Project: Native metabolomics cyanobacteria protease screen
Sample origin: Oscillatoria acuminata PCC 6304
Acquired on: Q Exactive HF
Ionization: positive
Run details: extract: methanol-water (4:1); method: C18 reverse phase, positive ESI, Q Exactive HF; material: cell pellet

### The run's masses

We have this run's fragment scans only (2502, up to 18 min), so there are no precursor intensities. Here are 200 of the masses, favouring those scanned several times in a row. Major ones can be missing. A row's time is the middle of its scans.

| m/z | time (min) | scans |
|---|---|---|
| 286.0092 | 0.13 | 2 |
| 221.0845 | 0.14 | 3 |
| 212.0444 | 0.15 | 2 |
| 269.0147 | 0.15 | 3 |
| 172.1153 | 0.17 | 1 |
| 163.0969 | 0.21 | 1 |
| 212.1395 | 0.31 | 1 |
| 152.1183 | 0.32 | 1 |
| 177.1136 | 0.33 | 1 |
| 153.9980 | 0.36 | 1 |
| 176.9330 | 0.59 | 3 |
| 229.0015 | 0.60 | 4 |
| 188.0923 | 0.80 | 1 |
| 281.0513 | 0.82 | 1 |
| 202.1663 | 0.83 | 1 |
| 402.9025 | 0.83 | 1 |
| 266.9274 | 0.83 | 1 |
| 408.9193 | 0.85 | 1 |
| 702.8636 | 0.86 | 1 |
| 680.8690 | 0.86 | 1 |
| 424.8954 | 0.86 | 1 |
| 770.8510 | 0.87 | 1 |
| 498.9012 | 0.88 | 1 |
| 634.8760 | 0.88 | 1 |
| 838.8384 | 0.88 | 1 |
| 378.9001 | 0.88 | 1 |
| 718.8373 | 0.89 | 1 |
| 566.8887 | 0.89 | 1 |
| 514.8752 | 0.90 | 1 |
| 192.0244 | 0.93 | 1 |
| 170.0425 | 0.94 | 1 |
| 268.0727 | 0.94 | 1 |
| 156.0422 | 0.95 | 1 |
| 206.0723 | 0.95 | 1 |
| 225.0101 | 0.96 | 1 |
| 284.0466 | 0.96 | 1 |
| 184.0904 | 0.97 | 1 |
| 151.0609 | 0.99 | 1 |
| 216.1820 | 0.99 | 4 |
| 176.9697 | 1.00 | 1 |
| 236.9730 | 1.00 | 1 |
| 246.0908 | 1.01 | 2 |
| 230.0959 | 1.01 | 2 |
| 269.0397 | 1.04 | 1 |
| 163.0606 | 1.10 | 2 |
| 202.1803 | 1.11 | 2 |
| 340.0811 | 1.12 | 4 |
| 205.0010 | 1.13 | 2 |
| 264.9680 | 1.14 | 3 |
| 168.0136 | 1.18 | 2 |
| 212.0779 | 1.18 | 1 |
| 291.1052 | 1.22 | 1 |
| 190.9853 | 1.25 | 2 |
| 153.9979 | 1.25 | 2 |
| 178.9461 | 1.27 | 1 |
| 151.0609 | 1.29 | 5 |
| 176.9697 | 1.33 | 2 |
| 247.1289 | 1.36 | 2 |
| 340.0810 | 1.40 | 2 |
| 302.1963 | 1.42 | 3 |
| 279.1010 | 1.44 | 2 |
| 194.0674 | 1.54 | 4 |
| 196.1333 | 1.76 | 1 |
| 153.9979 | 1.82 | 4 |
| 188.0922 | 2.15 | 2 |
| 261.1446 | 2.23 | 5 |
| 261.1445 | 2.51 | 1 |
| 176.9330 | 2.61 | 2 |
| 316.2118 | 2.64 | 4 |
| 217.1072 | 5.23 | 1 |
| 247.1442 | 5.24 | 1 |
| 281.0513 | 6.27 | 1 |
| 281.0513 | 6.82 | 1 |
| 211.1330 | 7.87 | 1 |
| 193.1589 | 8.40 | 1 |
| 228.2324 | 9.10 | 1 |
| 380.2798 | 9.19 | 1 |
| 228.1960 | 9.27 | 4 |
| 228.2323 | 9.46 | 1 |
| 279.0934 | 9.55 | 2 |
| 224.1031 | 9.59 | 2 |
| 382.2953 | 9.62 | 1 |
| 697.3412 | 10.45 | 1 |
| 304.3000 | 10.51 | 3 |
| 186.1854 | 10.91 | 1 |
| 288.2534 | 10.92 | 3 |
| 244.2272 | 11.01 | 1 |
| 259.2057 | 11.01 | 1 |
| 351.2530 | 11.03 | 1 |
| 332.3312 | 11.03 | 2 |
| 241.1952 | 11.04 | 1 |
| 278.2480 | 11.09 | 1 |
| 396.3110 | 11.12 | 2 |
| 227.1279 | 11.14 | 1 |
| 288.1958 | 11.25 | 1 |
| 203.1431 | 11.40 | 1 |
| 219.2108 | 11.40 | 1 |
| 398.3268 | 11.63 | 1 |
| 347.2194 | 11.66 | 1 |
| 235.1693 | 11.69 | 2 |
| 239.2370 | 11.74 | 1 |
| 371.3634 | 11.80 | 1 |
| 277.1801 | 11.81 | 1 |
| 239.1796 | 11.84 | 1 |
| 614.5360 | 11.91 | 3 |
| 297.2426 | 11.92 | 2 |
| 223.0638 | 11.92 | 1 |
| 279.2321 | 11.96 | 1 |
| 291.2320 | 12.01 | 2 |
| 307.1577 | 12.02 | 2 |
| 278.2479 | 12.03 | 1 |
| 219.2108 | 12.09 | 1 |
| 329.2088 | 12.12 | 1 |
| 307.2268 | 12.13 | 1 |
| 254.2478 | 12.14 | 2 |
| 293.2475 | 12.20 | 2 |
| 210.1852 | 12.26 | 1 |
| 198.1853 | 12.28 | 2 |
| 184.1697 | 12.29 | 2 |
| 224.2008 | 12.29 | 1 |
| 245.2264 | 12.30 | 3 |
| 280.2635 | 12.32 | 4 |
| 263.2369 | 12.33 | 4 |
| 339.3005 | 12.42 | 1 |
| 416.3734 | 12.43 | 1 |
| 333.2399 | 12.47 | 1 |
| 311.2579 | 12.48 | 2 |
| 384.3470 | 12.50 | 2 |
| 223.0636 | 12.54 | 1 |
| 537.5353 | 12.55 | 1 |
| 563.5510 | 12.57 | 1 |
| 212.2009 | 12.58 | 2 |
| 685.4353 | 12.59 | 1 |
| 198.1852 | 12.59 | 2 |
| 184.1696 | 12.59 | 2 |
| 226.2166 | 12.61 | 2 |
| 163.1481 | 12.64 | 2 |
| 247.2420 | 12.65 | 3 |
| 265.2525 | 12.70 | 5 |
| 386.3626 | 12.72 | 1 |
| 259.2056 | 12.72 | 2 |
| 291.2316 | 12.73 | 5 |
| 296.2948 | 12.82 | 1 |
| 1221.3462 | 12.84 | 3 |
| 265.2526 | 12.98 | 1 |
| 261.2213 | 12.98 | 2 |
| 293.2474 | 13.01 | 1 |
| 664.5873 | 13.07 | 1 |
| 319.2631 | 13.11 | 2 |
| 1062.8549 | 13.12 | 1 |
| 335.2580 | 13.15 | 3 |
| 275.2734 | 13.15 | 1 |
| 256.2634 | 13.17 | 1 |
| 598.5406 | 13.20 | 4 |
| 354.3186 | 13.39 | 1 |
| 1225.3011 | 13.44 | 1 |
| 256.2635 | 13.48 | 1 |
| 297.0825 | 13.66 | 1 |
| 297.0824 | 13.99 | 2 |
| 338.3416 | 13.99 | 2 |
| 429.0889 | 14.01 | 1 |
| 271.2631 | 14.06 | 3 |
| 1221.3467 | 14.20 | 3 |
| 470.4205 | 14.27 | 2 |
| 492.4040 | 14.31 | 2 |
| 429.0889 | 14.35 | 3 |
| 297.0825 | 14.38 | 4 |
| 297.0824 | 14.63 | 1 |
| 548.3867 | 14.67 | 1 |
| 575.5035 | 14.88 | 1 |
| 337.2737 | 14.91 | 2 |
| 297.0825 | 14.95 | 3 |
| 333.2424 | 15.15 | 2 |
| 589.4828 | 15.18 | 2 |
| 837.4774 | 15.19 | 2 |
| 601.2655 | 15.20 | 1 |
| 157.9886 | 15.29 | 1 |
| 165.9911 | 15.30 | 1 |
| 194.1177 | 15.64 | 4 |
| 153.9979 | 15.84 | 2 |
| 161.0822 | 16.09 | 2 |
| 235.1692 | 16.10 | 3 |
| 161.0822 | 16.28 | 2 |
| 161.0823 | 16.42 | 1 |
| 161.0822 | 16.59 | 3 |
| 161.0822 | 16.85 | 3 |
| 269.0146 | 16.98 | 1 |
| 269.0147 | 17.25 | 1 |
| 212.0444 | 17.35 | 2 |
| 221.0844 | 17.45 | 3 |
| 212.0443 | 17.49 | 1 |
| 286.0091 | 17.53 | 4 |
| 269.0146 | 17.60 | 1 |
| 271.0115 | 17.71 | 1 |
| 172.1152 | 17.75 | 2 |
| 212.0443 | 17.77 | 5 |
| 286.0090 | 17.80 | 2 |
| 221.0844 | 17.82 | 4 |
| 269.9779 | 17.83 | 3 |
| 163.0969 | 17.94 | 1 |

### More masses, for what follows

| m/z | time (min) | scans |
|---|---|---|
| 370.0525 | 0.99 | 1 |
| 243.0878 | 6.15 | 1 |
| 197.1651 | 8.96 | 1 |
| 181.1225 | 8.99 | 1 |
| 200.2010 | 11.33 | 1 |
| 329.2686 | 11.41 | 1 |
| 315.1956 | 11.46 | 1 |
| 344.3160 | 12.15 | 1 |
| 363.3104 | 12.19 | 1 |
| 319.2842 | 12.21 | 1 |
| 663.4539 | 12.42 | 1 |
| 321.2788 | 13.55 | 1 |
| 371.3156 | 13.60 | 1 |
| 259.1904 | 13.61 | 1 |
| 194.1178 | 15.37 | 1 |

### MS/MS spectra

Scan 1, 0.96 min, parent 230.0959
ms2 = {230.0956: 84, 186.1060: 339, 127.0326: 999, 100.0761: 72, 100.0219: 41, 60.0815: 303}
C9H15N3O2S, seen as [M+H]+. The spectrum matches Ergothioneine, C[N+](C)(C)C(Cc1c[nH]c(=S)[nH]1)C(=O)[O-] (MSI level 2). Belongs to Organic acids and derivatives > Carboxylic acids and derivatives.
Peak formulas, by exact mass:
- m/z 60.0815 C3H10N+ protonated trimethylamine
- m/z 100.0219 C4H6NS+ (loss of C5H10N2O2)
- m/z 127.0326 C5H7N2S+ (loss of C4H9NO2)
- m/z 186.1060 C8H16N3S+ (loss of CO2)
- m/z 230.0956 C9H16N3O2S+ precursor

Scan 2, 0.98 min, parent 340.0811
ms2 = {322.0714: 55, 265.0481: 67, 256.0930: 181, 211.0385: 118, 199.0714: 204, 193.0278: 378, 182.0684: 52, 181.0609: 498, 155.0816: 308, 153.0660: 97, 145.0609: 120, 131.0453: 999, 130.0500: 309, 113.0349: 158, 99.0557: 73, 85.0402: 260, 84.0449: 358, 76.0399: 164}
Likely NC(CCC(=O)NC(CS(=O)O)C(=O)NCC(=O)O)C(=O)O or a close isomer (C10H17N3O8S, [M+H]+). Class: Carboxylic acids and derivatives.
Peak formulas, by exact mass:
- m/z 76.0399 C2H6NO2+
- m/z 84.0449 C4H6NO+
- m/z 85.0402 C3H5N2O+
- m/z 99.0557 C4H7N2O+
- m/z 113.0349 C4H5N2O2+
- m/z 130.0500 C5H8NO3+
- m/z 131.0453 C4H7N2O3+
- m/z 145.0609 C5H9N2O3+ (loss of C5H9NO5S)
- m/z 153.0660 C7H9N2O2+ (loss of C3H9NO6S)
- m/z 155.0816 C7H11N2O2+ (loss of C3H7NO6S)
- m/z 181.0609 C8H9N2O3+
- m/z 193.0278 C5H9N2O4S+ (loss of C5H9NO4)
- m/z 199.0714 C8H11N2O4+ (loss of C2H7NO4S)
- m/z 211.0385 C5H11N2O5S+ (loss of C5H7NO3)
- m/z 256.0930 C10H14N3O5+
- m/z 322.0714 C10H16N3O7S+ (loss of H2O)

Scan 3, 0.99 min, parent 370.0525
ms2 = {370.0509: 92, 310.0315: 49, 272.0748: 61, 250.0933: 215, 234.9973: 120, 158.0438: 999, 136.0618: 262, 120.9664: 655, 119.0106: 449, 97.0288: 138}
adenosine 5'-monophosphate, C10H14N5O7P, [M+Na]+, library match (level 2). SMILES n1cn(C2OC(COP(=O)(O)O)C(O)C2O)c2ncnc(N)c12. Compound class: Purine nucleotides.
Peak formulas, by exact mass:
- m/z 97.0288 C5H5O2+
- m/z 119.0106 C5H4NaO2+
- m/z 370.0509 C10H14N5NaO7P+ precursor

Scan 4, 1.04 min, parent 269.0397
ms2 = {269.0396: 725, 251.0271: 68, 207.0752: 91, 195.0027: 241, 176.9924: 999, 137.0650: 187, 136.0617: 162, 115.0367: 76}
Tentatively glycero-3-phospho-(1'-glycerol), O=P(O)(OCC(O)CO)OCC(O)CO (C6H15O8P, [M+Na]+).
Chance of each structure for C6H15O8P [M+Na]+:
- 50% glycero-3-phospho-(1'-glycerol), O=P(O)(OCC(O)CO)OCC(O)CO
- 7% bis(1,3-dihydroxypropan-2-yl) hydrogen phosphate, O=P(O)(OC(CO)CO)OC(CO)CO
- 4% O=P(O)(OCC(O)CO)OC(CO)CO
- 39% not listed
Peak formulas, by exact mass:
- m/z 115.0367 C3H8NaO3+ (loss of C3H7O5P)
- m/z 176.9924 C3H7NaO5P+ (loss of C3H8O3)
- m/z 195.0027 C3H9NaO6P+ (loss of C3H6O2)
- m/z 269.0396 C6H15NaO8P+ precursor

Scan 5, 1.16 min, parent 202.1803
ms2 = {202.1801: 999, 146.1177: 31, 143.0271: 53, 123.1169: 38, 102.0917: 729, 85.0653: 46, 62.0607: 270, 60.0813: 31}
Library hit: 4-Hydroxy-1-(2-hydroxyethyl)-2,2,6,6-tetramethylpiperidine; C11H23NO2; [M+H]+; C(CO)N1C(C)(C)CC(O)CC1(C)C.
Peak formulas, by exact mass:
- m/z 62.0607 C2H8NO+ (loss of C9H16O)
- m/z 85.0653 C5H9O+ (loss of C6H15NO)
- m/z 102.0917 C5H12NO+ (loss of C6H12O)
- m/z 123.1169 C9H15+
- m/z 146.1177 C7H16NO2+ (loss of C4H8)
- m/z 202.1801 C11H24NO2+ precursor

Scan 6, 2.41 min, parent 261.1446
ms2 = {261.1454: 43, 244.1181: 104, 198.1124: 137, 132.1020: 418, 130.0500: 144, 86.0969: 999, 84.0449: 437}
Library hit: gamma-Glutamylleucine; C11H20N2O5; [M+H]+; CC(C)CC(NC(=O)CCC(N)C(=O)O)C(=O)O. No standard was run, so an isomer is possible. Compound class: Carboxylic acids and derivatives.
Peak formulas, by exact mass:
- m/z 84.0449 C4H6NO+ (loss of C7H15NO4)
- m/z 86.0969 C5H12N+ (loss of C6H9NO5)
- m/z 130.0500 C5H8NO3+ (loss of C6H13NO2)
- m/z 132.1020 C6H14NO2+ (loss of C5H7NO3)
- m/z 198.1124 C10H16NO3+ (loss of CH5NO2)
- m/z 244.1181 C11H18NO5+ (loss of NH3)
- m/z 261.1454 C11H21N2O5+ precursor

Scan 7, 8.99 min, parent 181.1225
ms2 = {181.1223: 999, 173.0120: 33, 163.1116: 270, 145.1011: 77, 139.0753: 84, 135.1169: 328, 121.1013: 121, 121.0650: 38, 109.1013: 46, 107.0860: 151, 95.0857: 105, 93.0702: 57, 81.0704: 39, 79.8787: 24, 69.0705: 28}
Likely Dihydroactinidiolide, CC1(C)CCCC2(C)OC(=O)C=C12 (C11H16O2, [M+H]+). Class: Benzofurans.
Chance of each structure for C11H16O2 [M+H]+:
- 83% Dihydroactinidiolide, CC1(C)CCCC2(C)OC(=O)C=C12
- 17% not listed
Peak formulas, by exact mass:
- m/z 69.0705 C5H9+ (loss of C6H8O2)
- m/z 81.0704 C6H9+ (loss of C5H8O2)
- m/z 93.0702 C7H9+ (loss of C4H8O2)
- m/z 95.0857 C7H11+ (loss of C4H6O2)
- m/z 107.0860 C8H11+ (loss of C3H6O2)
- m/z 109.1013 C8H13+ (loss of C3H4O2)
- m/z 121.0650 C8H9O+ (loss of C3H8O)
- m/z 121.1013 C9H13+ (loss of C2H4O2)
- m/z 135.1169 C10H15+ (loss of CH2O2)
- m/z 139.0753 C8H11O2+ (loss of C3H6)
- m/z 145.1011 C11H13+ (loss of 2 H2O)
- m/z 163.1116 C11H15O+ (loss of H2O)
- m/z 181.1223 C11H17O2+ precursor

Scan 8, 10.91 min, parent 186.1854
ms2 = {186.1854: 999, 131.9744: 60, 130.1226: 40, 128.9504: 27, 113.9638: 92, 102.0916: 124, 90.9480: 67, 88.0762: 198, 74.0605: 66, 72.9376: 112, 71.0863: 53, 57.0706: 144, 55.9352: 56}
Tentatively undecanamide, CCCCCCCCCCC(N)=O or a related isomer (C11H23NO, [M+H]+).
Peak formulas, by exact mass:
- m/z 57.0706 C4H9+ (loss of C7H15NO)
- m/z 71.0863 C5H11+ (loss of C6H13NO)
- m/z 74.0605 C3H8NO+ (loss of C8H16)
- m/z 88.0762 C4H10NO+ (loss of C7H14)
- m/z 102.0916 C5H12NO+ (loss of C6H12)
- m/z 130.1226 C7H16NO+ (loss of C4H8)
- m/z 186.1854 C11H24NO+ precursor

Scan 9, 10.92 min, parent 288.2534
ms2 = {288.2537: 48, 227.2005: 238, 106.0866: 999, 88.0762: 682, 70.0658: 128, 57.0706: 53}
Putatively Lauryl diethanolamide (C16H33NO3, [M+H]+): CCCCCCCCCCCC(=O)N(CCO)CCO Chain, branch and double-bond positions are not determined. Class: Fatty Acyls.
Peak formulas, by exact mass:
- m/z 57.0706 C4H9+
- m/z 70.0658 C4H8N+
- m/z 88.0762 C4H10NO+
- m/z 106.0866 C4H12NO2+ (loss of C12H22O)
- m/z 227.2005 C14H27O2+ (loss of C2H7NO)
- m/z 288.2537 C16H34NO3+ precursor

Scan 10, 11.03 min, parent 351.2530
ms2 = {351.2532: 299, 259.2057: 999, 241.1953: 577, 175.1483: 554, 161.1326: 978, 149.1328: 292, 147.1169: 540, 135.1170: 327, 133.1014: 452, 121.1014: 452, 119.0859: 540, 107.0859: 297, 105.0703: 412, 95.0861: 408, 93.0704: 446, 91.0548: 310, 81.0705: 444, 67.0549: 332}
Likely the lipid MG 18:4 (C21H34O4, [M+H]+).
Peak formulas, by exact mass:
- m/z 67.0549 C5H7+
- m/z 81.0705 C6H9+
- m/z 91.0548 C7H7+
- m/z 93.0704 C7H9+
- m/z 95.0861 C7H11+
- m/z 105.0703 C8H9+
- m/z 107.0859 C8H11+
- m/z 119.0859 C9H11+
- m/z 121.1014 C9H13+
- m/z 133.1014 C10H13+
- m/z 135.1170 C10H15+
- m/z 147.1169 C11H15+
- m/z 149.1328 C11H17+
- m/z 161.1326 C12H17+ (loss of C9H18O4)
- m/z 175.1483 C13H19+ (loss of C8H16O4)
- m/z 241.1953 C18H25+
- m/z 259.2057 C18H27O+ (loss of C3H8O3)
- m/z 351.2532 C21H35O4+ precursor

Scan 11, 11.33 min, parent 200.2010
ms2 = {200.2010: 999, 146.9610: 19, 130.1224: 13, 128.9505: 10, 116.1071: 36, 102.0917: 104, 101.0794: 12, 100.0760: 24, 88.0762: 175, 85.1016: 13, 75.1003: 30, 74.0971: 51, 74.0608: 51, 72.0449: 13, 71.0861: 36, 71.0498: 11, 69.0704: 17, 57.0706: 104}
Likely Dodecanamide, CCCCCCCCCCCC(N)=O or a close isomer (C12H25NO, [M+H]+). Class: Fatty Acyls.
Peak formulas, by exact mass:
- m/z 57.0706 C4H9+ (loss of C8H17NO)
- m/z 69.0704 C5H9+ (loss of C7H17NO)
- m/z 71.0498 C4H7O+ (loss of C8H19N)
- m/z 71.0861 C5H11+ (loss of C7H15NO)
- m/z 72.0449 C3H6NO+ (loss of C9H20)
- m/z 74.0608 C3H8NO+ (loss of C9H18)
- m/z 74.0971 C4H12N+ (loss of C8H14O)
- m/z 85.1016 C6H13+ (loss of C6H13NO)
- m/z 88.0762 C4H10NO+ (loss of C8H16)
- m/z 100.0760 C5H10NO+ (loss of C7H16)
- m/z 102.0917 C5H12NO+ (loss of C7H14)
- m/z 116.1071 C6H14NO+ (loss of C6H12)
- m/z 130.1224 C7H16NO+ (loss of C5H10)
- m/z 200.2010 C12H26NO+ precursor

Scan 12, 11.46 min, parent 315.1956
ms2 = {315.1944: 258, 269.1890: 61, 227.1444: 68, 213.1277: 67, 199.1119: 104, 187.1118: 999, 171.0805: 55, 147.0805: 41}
[M+H]+, C20H26O3, CC(C)c1ccc2c(c1)C(=O)CC1C(C)(C(=O)O)CCCC21C, 1,4a-dimethyl-9-oxo-7-propan-2-yl-3,4,10,10a-tetrahydro-2H-phenanthrene-1-carboxylic acid [level 2]. (Lipids and lipid-like molecules > Prenol lipids).
Peak formulas, by exact mass:
- m/z 147.0805 C10H11O+ (loss of C10H16O2)
- m/z 171.0805 C12H11O+ (loss of C8H16O2)
- m/z 187.1118 C13H15O+ (loss of C7H12O2)
- m/z 199.1119 C14H15O+ (loss of C6H12O2)
- m/z 213.1277 C15H17O+ (loss of C5H10O2)
- m/z 227.1444 C16H19O+ (loss of C4H8O2)
- m/z 315.1944 C20H27O3+ precursor

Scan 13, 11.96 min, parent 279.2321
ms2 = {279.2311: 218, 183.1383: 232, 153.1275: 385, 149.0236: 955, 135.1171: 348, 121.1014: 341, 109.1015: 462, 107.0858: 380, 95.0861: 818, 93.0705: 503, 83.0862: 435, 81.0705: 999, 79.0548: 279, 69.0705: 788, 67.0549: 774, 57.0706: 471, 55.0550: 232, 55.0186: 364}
A weak lead: FA 18:2;O, C18H32O3, [M+H-H2O]+.
Peak formulas, by exact mass:
- m/z 55.0186 C3H3O+
- m/z 55.0550 C4H7+
- m/z 57.0706 C4H9+
- m/z 67.0549 C5H7+
- m/z 69.0705 C5H9+
- m/z 79.0548 C6H7+
- m/z 81.0705 C6H9+ (loss of C12H22O2)
- m/z 83.0862 C6H11+ (loss of C12H20O2)
- m/z 93.0705 C7H9+ (loss of C11H22O2)
- m/z 95.0861 C7H11+ (loss of C11H20O2)
- m/z 107.0858 C8H11+ (loss of C10H20O2)
- m/z 109.1015 C8H13+ (loss of C10H18O2)
- m/z 121.1014 C9H13+ (loss of C9H18O2)
- m/z 135.1171 C10H15+ (loss of C8H16O2)
- m/z 153.1275 C10H17O+ (loss of C8H14O)
- m/z 183.1383 C11H19O2+ (loss of C7H12)
- m/z 279.2311 C18H31O2+ precursor

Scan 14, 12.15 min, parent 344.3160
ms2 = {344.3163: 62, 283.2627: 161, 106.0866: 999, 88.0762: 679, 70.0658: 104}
Likely N,N-bis(2-hydroxyethyl)hexadecanamide, CCCCCCCCCCCCCCCC(=O)N(CCO)CCO or a close isomer (C20H41NO3, [M+H]+). Class: Fatty Acyls.
Peak formulas, by exact mass:
- m/z 70.0658 C4H8N+
- m/z 88.0762 C4H10NO+
- m/z 106.0866 C4H12NO2+
- m/z 344.3163 C20H42NO3+ precursor

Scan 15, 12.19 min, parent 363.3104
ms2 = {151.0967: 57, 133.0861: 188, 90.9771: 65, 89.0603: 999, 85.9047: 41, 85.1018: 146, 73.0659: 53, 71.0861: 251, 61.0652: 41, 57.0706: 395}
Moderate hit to 3,6,9,12-Tetraoxatetracosan-1-ol, CCCCCCCCCCCCOCCOCCOCCOCCO; C20H42O5 as [M+H]+. The formula is firmer than the structure. Chain isomers are possible.
Peak formulas, by exact mass:
- m/z 57.0706 C4H9+
- m/z 71.0861 C5H11+
- m/z 73.0659 C4H9O+
- m/z 85.1018 C6H13+
- m/z 151.0967 C6H15O4+

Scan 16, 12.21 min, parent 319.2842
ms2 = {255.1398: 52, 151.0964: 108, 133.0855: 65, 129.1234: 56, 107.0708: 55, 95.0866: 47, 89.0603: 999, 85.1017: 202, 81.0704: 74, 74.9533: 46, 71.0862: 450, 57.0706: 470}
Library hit: Triethylene Glycol Monododecyl Ether; C18H38O4; [M+H]+; CCCCCCCCCCCCOCCOCCOCCO. Chain isomers are possible.
Peak formulas, by exact mass:
- m/z 57.0706 C4H9+
- m/z 71.0862 C5H11+
- m/z 85.1017 C6H13+
- m/z 107.0708 C4H11O3+
- m/z 151.0964 C6H15O4+ (loss of C12H24)

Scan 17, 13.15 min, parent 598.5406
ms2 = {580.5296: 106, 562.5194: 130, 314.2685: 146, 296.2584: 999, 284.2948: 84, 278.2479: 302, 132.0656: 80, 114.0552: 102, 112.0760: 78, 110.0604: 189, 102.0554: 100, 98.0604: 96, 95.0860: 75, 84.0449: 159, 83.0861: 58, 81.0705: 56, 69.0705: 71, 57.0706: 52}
A weak lead: Cer 36:1;O4, C36H71NO5, [M+H]+.
Peak formulas, by exact mass:
- m/z 57.0706 C4H9+
- m/z 69.0705 C5H9+
- m/z 81.0705 C6H9+
- m/z 83.0861 C6H11+
- m/z 84.0449 C4H6NO+
- m/z 95.0860 C7H11+
- m/z 98.0604 C5H8NO+
- m/z 102.0554 C4H8NO2+
- m/z 110.0604 C6H8NO+
- m/z 112.0760 C6H10NO+
- m/z 114.0552 C5H8NO2+
- m/z 132.0656 C5H10NO3+
- m/z 278.2479 C18H32NO+
- m/z 284.2948 C18H38NO+
- m/z 296.2584 C18H34NO2+
- m/z 562.5194 C36H68NO3+ (loss of 2 H2O)

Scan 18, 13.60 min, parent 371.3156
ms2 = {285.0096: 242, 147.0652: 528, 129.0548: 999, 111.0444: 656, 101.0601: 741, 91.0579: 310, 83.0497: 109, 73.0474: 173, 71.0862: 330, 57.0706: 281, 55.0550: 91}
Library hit: Di(2-ethylhexyl) adipate; C22H42O4; [M+H]+; CCCCC(CC)COC(=O)CCCCC(=O)OCC(CC)CCCC. Compound class: Lipids and lipid-like molecules / Fatty Acyls.
Peak formulas, by exact mass:
- m/z 55.0550 C4H7+
- m/z 57.0706 C4H9+ (*CCCC)
- m/z 71.0862 C5H11+
- m/z 83.0497 C5H7O+
- m/z 101.0601 C5H9O2+
- m/z 111.0444 C6H7O2+
- m/z 129.0548 C6H9O3+
- m/z 147.0652 C6H11O4+

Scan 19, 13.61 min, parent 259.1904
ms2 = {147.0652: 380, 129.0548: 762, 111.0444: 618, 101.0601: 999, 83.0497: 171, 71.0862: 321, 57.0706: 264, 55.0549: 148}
Likely Mono(2-ethylhexyl) adipate, CCCCC(CC)COC(=O)CCCCC(=O)O or a close isomer (C14H26O4, [M+H]+). Class: Fatty Acyls.
Chance of each structure for C14H26O4 [M+H]+:
- 40% Mono(2-ethylhexyl) adipate, CCCCC(CC)COC(=O)CCCCC(=O)O
- 4% Diisobutyl adipate, CC(C)COC(=O)CCCCC(=O)OCC(C)C
- 56% not listed
Peak formulas, by exact mass:
- m/z 55.0549 C4H7+
- m/z 57.0706 C4H9+
- m/z 71.0862 C5H11+ (loss of C9H16O4)
- m/z 83.0497 C5H7O+ (loss of C9H20O3)
- m/z 101.0601 C5H9O2+ (loss of C9H18O2)
- m/z 111.0444 C6H7O2+
- m/z 129.0548 C6H9O3+ (loss of C8H18O)
- m/z 147.0652 C6H11O4+ (loss of C8H16)

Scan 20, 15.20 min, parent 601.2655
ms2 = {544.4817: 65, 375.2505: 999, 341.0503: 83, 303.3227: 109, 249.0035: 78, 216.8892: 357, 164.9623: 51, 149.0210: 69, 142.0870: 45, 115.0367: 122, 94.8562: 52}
Likely the lipid SQMG 18:3 (C27H46O11S, [M+Na]+).
Peak formulas, by exact mass:
- m/z 115.0367 C3H8NaO3+
- m/z 149.0210 C6H6NaO3+
- m/z 375.2505 C21H36NaO4+

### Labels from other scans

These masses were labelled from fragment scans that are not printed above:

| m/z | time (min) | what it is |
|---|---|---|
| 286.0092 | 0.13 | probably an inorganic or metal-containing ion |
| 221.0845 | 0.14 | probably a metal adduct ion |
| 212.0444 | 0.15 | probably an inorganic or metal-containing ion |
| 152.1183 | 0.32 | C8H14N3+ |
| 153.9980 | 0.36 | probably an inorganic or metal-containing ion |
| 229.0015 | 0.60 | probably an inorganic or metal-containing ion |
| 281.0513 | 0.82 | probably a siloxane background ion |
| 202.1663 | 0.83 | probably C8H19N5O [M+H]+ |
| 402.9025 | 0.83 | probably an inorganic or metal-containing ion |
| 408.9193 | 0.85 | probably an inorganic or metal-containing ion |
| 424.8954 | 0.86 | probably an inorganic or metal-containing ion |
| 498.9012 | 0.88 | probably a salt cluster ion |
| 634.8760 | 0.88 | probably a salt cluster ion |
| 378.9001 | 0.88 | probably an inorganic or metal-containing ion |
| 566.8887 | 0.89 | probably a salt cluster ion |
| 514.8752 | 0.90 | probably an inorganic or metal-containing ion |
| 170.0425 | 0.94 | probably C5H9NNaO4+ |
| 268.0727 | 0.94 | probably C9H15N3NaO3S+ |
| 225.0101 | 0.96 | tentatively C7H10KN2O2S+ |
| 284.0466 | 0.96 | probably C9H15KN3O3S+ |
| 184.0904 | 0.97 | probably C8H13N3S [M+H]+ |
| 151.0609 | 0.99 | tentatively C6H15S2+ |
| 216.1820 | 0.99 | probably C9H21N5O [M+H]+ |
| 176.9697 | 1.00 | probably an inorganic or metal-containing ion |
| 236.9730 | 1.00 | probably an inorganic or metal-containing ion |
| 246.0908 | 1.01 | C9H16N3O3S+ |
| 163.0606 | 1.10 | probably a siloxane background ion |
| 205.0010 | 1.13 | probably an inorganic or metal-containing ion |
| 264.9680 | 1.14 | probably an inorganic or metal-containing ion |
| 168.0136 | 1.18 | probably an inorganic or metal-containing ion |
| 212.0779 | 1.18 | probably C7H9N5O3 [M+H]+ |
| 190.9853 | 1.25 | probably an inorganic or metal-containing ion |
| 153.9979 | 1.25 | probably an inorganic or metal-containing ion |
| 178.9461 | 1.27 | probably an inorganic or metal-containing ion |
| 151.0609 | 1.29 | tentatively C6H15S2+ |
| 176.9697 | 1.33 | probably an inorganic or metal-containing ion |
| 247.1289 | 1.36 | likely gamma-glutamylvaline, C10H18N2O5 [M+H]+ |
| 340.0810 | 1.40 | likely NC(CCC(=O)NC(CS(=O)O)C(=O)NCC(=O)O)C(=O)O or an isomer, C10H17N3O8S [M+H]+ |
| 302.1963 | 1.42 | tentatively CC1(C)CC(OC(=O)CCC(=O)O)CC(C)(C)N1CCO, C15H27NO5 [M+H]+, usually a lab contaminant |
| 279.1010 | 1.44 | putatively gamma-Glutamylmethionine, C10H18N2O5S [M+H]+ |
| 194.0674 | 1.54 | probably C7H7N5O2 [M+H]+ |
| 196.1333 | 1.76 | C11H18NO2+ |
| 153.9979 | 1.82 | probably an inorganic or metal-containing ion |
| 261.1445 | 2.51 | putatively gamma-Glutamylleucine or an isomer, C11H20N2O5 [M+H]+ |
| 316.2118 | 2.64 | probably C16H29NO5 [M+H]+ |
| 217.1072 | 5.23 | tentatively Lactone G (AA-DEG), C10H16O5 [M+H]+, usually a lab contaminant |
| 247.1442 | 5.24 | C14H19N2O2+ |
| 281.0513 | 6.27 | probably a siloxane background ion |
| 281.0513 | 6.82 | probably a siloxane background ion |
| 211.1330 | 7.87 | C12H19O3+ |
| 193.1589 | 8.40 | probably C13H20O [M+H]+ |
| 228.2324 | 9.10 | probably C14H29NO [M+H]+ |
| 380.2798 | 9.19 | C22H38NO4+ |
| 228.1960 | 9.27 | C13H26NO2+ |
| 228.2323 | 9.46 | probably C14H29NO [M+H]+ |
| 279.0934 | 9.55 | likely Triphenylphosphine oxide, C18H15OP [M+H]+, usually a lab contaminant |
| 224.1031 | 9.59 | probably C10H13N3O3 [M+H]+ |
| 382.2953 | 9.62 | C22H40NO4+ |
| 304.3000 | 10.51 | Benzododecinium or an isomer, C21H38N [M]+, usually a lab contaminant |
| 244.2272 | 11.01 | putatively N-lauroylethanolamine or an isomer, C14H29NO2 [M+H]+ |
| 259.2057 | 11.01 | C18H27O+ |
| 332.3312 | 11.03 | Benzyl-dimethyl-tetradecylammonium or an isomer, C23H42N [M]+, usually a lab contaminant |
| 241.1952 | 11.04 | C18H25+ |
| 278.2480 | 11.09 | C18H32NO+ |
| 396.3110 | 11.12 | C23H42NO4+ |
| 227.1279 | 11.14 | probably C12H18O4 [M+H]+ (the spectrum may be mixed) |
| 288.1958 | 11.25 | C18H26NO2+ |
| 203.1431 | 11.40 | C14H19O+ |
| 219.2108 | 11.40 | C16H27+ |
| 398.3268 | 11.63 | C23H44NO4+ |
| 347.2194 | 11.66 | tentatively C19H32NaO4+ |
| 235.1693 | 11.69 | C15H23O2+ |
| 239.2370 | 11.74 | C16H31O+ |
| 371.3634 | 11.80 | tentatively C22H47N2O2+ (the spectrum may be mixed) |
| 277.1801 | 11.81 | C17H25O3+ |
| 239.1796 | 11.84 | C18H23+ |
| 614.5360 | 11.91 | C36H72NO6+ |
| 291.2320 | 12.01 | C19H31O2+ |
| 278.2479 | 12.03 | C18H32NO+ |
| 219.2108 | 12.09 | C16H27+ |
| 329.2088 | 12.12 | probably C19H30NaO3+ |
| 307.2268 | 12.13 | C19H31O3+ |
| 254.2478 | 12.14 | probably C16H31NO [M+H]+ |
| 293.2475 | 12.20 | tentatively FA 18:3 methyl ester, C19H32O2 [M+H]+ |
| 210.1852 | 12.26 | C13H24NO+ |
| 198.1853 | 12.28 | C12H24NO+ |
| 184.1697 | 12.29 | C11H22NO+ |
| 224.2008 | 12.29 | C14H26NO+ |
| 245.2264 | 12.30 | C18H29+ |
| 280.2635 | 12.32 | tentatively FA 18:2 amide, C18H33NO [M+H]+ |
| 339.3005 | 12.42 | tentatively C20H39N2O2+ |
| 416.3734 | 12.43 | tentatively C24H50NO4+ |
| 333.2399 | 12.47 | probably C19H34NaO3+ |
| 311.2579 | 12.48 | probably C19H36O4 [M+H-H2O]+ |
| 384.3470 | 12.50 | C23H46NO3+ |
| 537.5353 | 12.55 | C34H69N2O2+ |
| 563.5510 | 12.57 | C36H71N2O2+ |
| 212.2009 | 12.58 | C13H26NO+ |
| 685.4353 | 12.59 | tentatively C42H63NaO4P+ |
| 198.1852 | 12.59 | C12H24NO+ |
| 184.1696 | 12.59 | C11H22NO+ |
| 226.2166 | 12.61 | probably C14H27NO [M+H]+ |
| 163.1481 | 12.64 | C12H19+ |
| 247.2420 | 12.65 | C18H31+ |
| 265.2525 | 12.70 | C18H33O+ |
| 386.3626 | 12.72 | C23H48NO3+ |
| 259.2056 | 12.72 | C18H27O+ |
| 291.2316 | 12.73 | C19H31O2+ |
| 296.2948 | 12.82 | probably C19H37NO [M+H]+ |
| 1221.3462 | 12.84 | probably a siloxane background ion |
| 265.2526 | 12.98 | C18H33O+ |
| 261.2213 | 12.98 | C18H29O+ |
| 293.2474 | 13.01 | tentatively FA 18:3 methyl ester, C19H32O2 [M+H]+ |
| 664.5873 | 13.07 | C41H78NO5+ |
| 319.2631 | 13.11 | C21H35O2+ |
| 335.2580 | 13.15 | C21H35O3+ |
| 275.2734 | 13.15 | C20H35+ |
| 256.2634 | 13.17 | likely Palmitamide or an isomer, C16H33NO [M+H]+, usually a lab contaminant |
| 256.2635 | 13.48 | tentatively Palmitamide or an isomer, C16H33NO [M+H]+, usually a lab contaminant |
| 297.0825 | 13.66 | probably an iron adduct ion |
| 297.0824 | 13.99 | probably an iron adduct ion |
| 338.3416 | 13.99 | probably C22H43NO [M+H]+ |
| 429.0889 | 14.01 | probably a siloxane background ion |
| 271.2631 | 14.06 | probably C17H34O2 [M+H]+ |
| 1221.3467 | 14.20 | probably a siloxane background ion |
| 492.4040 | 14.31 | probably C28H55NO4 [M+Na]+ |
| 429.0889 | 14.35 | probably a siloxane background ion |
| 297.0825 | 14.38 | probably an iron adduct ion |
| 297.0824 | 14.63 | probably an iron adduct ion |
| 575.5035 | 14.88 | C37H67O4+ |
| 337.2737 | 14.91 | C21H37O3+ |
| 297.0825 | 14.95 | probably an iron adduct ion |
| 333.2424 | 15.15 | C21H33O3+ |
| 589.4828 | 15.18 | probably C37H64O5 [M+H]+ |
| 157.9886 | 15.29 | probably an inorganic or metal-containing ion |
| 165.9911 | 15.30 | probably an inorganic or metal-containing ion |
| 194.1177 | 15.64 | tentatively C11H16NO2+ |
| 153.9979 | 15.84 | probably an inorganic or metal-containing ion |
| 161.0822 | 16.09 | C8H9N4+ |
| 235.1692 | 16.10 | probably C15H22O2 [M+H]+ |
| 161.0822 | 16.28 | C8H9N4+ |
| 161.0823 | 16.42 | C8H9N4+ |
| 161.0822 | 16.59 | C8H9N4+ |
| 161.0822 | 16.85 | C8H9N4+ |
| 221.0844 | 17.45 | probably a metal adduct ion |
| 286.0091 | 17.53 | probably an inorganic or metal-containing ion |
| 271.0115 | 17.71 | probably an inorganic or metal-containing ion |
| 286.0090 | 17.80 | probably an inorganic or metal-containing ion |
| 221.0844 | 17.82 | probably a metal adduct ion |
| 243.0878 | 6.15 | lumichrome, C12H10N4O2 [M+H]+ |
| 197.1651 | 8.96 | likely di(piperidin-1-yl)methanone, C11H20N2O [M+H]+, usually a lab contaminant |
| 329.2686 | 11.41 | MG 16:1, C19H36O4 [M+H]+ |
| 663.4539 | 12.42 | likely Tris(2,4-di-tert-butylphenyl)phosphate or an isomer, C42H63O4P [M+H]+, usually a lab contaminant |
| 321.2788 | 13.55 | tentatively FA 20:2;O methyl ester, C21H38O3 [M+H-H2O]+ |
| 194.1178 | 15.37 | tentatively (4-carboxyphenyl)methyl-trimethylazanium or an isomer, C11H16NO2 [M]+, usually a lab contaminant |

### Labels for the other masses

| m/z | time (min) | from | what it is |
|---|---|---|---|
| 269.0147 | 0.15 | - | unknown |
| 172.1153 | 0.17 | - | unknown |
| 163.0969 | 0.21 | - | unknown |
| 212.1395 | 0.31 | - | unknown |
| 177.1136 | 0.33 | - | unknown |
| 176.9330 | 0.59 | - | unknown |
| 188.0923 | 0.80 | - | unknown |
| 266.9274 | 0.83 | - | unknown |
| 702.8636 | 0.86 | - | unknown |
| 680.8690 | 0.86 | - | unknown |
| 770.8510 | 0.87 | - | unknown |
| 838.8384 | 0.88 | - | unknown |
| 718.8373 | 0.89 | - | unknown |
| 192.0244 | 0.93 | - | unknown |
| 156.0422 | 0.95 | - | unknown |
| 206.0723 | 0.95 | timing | probably [M+Na]+ of the molecule that gives 184.0904 (C8H13N3S) |
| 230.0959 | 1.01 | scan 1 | putatively Ergothioneine, C9H15N3O2S [M+H]+ |
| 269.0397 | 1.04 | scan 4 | tentatively glycero-3-phospho-(1'-glycerol), C6H15O8P [M+Na]+ |
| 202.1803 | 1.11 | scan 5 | putatively 4-Hydroxy-1-(2-hydroxyethyl)-2,2,6,6-tetramethylpiperidine, C11H23NO2 [M+H]+, usually a lab contaminant |
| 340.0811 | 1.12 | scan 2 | likely NC(CCC(=O)NC(CS(=O)O)C(=O)NCC(=O)O)C(=O)O or an isomer, C10H17N3O8S [M+H]+ |
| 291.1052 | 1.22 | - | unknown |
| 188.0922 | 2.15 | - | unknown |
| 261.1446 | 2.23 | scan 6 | putatively gamma-Glutamylleucine or an isomer, C11H20N2O5 [M+H]+ |
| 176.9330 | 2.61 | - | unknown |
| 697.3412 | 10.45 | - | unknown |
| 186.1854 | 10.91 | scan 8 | tentatively undecanamide or an isomer, C11H23NO [M+H]+ |
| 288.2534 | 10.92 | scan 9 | putatively Lauryl diethanolamide or an isomer, C16H33NO3 [M+H]+, usually a lab contaminant |
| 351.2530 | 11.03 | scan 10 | likely MG 18:4, C21H34O4 [M+H]+ |
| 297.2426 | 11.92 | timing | probably [M+H]+ of the molecule that gives 279.2321 (tentatively FA 18:2;O) |
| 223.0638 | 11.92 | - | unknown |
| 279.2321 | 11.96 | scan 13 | tentatively FA 18:2;O, C18H32O3 [M+H-H2O]+ |
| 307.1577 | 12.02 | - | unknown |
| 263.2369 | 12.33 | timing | probably [M+H-NH3]+ of the molecule that gives 280.2635 (tentatively FA 18:2 amide) |
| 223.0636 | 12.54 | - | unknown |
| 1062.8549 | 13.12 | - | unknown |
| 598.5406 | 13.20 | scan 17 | tentatively Cer 36:1;O4, C36H71NO5 [M+H]+ |
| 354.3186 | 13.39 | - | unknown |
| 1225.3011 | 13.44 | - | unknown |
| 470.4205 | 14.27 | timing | probably [M+H]+ of the molecule that gives 492.4040 (C28H55NO4) |
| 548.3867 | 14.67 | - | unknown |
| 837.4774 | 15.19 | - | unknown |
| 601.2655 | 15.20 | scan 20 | likely SQMG 18:3, C27H46O11S [M+Na]+ |
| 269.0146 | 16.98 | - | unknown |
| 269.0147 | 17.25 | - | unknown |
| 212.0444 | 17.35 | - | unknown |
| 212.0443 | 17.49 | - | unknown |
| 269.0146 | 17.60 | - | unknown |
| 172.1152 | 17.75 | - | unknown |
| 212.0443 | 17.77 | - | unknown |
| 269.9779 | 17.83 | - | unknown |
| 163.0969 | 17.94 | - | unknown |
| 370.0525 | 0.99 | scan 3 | putatively adenosine 5'-monophosphate, C10H14N5O7P [M+Na]+ |
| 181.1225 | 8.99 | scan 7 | likely Dihydroactinidiolide, C11H16O2 [M+H]+ |
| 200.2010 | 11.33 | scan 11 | likely Dodecanamide or an isomer, C12H25NO [M+H]+, usually a lab contaminant |
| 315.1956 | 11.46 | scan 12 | putatively 1,4a-dimethyl-9-oxo-7-propan-2-yl-3,4,10,10a-tetrahydro-2H-phenanthrene-1-carboxylic acid, C20H26O3 [M+H]+ |
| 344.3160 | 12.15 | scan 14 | likely N,N-bis(2-hydroxyethyl)hexadecanamide or an isomer, C20H41NO3 [M+H]+, usually a lab contaminant |
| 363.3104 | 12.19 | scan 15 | tentatively 3,6,9,12-Tetraoxatetracosan-1-ol or an isomer, C20H42O5 [M+H]+, usually a lab contaminant |
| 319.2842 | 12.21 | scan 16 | putatively Triethylene Glycol Monododecyl Ether or an isomer, C18H38O4 [M+H]+, usually a lab contaminant |
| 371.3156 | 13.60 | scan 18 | putatively Di(2-ethylhexyl) adipate, C22H42O4 [M+H]+, usually a lab contaminant |
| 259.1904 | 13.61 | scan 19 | likely Mono(2-ethylhexyl) adipate or an isomer, C14H26O4 [M+H]+, usually a lab contaminant |

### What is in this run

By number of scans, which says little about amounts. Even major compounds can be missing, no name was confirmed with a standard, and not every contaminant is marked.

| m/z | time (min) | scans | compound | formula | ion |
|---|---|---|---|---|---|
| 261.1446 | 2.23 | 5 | putatively gamma-Glutamylleucine or an isomer | C11H20N2O5 | [M+H]+ |
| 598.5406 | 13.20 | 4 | tentatively Cer 36:1;O4 | C36H71NO5 | [M+H]+ |
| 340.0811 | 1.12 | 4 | likely NC(CCC(=O)NC(CS(=O)O)C(=O)NCC(=O)O)C(=O)O or an isomer | C10H17N3O8S | [M+H]+ |
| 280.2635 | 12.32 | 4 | tentatively FA 18:2 amide | C18H33NO | [M+H]+ |
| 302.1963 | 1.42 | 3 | tentatively CC1(C)CC(OC(=O)CCC(=O)O)CC(C)(C)N1CCO, usually a lab contaminant | C15H27NO5 | [M+H]+ |
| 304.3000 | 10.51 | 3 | Benzododecinium or an isomer, usually a lab contaminant | C21H38N | [M]+ |
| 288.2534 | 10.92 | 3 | putatively Lauryl diethanolamide or an isomer, usually a lab contaminant | C16H33NO3 | [M+H]+ |
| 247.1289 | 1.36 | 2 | likely gamma-glutamylvaline | C10H18N2O5 | [M+H]+ |
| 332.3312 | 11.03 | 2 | Benzyl-dimethyl-tetradecylammonium or an isomer, usually a lab contaminant | C23H42N | [M]+ |
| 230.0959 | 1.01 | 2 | putatively Ergothioneine | C9H15N3O2S | [M+H]+ |
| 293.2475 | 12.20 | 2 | tentatively FA 18:3 methyl ester | C19H32O2 | [M+H]+ |
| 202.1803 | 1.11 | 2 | putatively 4-Hydroxy-1-(2-hydroxyethyl)-2,2,6,6-tetramethylpiperidine, usually a lab contaminant | C11H23NO2 | [M+H]+ |
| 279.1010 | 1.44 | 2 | putatively gamma-Glutamylmethionine | C10H18N2O5S | [M+H]+ |
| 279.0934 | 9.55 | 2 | likely Triphenylphosphine oxide, usually a lab contaminant | C18H15OP | [M+H]+ |
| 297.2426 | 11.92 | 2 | tentatively FA 18:2;O | C18H32O3 | probably [M+H]+ |
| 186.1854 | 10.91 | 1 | tentatively undecanamide or an isomer | C11H23NO | [M+H]+ |
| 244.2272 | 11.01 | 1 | putatively N-lauroylethanolamine or an isomer | C14H29NO2 | [M+H]+ |
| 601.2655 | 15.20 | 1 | likely SQMG 18:3 | C27H46O11S | [M+Na]+ |
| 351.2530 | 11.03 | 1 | likely MG 18:4 | C21H34O4 | [M+H]+ |
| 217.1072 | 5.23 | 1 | tentatively Lactone G (AA-DEG), usually a lab contaminant | C10H16O5 | [M+H]+ |
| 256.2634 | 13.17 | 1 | likely Palmitamide or an isomer, usually a lab contaminant | C16H33NO | [M+H]+ |
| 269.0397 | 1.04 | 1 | tentatively glycero-3-phospho-(1'-glycerol) | C6H15O8P | [M+Na]+ |
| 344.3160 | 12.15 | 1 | likely N,N-bis(2-hydroxyethyl)hexadecanamide or an isomer, usually a lab contaminant | C20H41NO3 | [M+H]+ |
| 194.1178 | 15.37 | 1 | tentatively (4-carboxyphenyl)methyl-trimethylazanium or an isomer, usually a lab contaminant | C11H16NO2 | [M]+ |
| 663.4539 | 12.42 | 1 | likely Tris(2,4-di-tert-butylphenyl)phosphate or an isomer, usually a lab contaminant | C42H63O4P | [M+H]+ |
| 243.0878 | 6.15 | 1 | lumichrome | C12H10N4O2 | [M+H]+ |
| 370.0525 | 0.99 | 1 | putatively adenosine 5'-monophosphate | C10H14N5O7P | [M+Na]+ |
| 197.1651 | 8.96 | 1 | likely di(piperidin-1-yl)methanone, usually a lab contaminant | C11H20N2O | [M+H]+ |
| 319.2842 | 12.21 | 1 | putatively Triethylene Glycol Monododecyl Ether or an isomer, usually a lab contaminant | C18H38O4 | [M+H]+ |
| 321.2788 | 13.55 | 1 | tentatively FA 20:2;O methyl ester | C21H38O3 | [M+H-H2O]+ |
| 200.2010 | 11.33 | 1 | likely Dodecanamide or an isomer, usually a lab contaminant | C12H25NO | [M+H]+ |
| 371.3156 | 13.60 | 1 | putatively Di(2-ethylhexyl) adipate, usually a lab contaminant | C22H42O4 | [M+H]+ |
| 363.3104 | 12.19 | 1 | tentatively 3,6,9,12-Tetraoxatetracosan-1-ol or an isomer, usually a lab contaminant | C20H42O5 | [M+H]+ |
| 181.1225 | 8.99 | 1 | likely Dihydroactinidiolide | C11H16O2 | [M+H]+ |
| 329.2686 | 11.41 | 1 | MG 16:1 | C19H36O4 | [M+H]+ |
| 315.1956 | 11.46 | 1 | putatively 1,4a-dimethyl-9-oxo-7-propan-2-yl-3,4,10,10a-tetrahydro-2H-phenanthrene-1-carboxylic acid | C20H26O3 | [M+H]+ |
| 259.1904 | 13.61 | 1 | likely Mono(2-ethylhexyl) adipate or an isomer, usually a lab contaminant | C14H26O4 | [M+H]+ |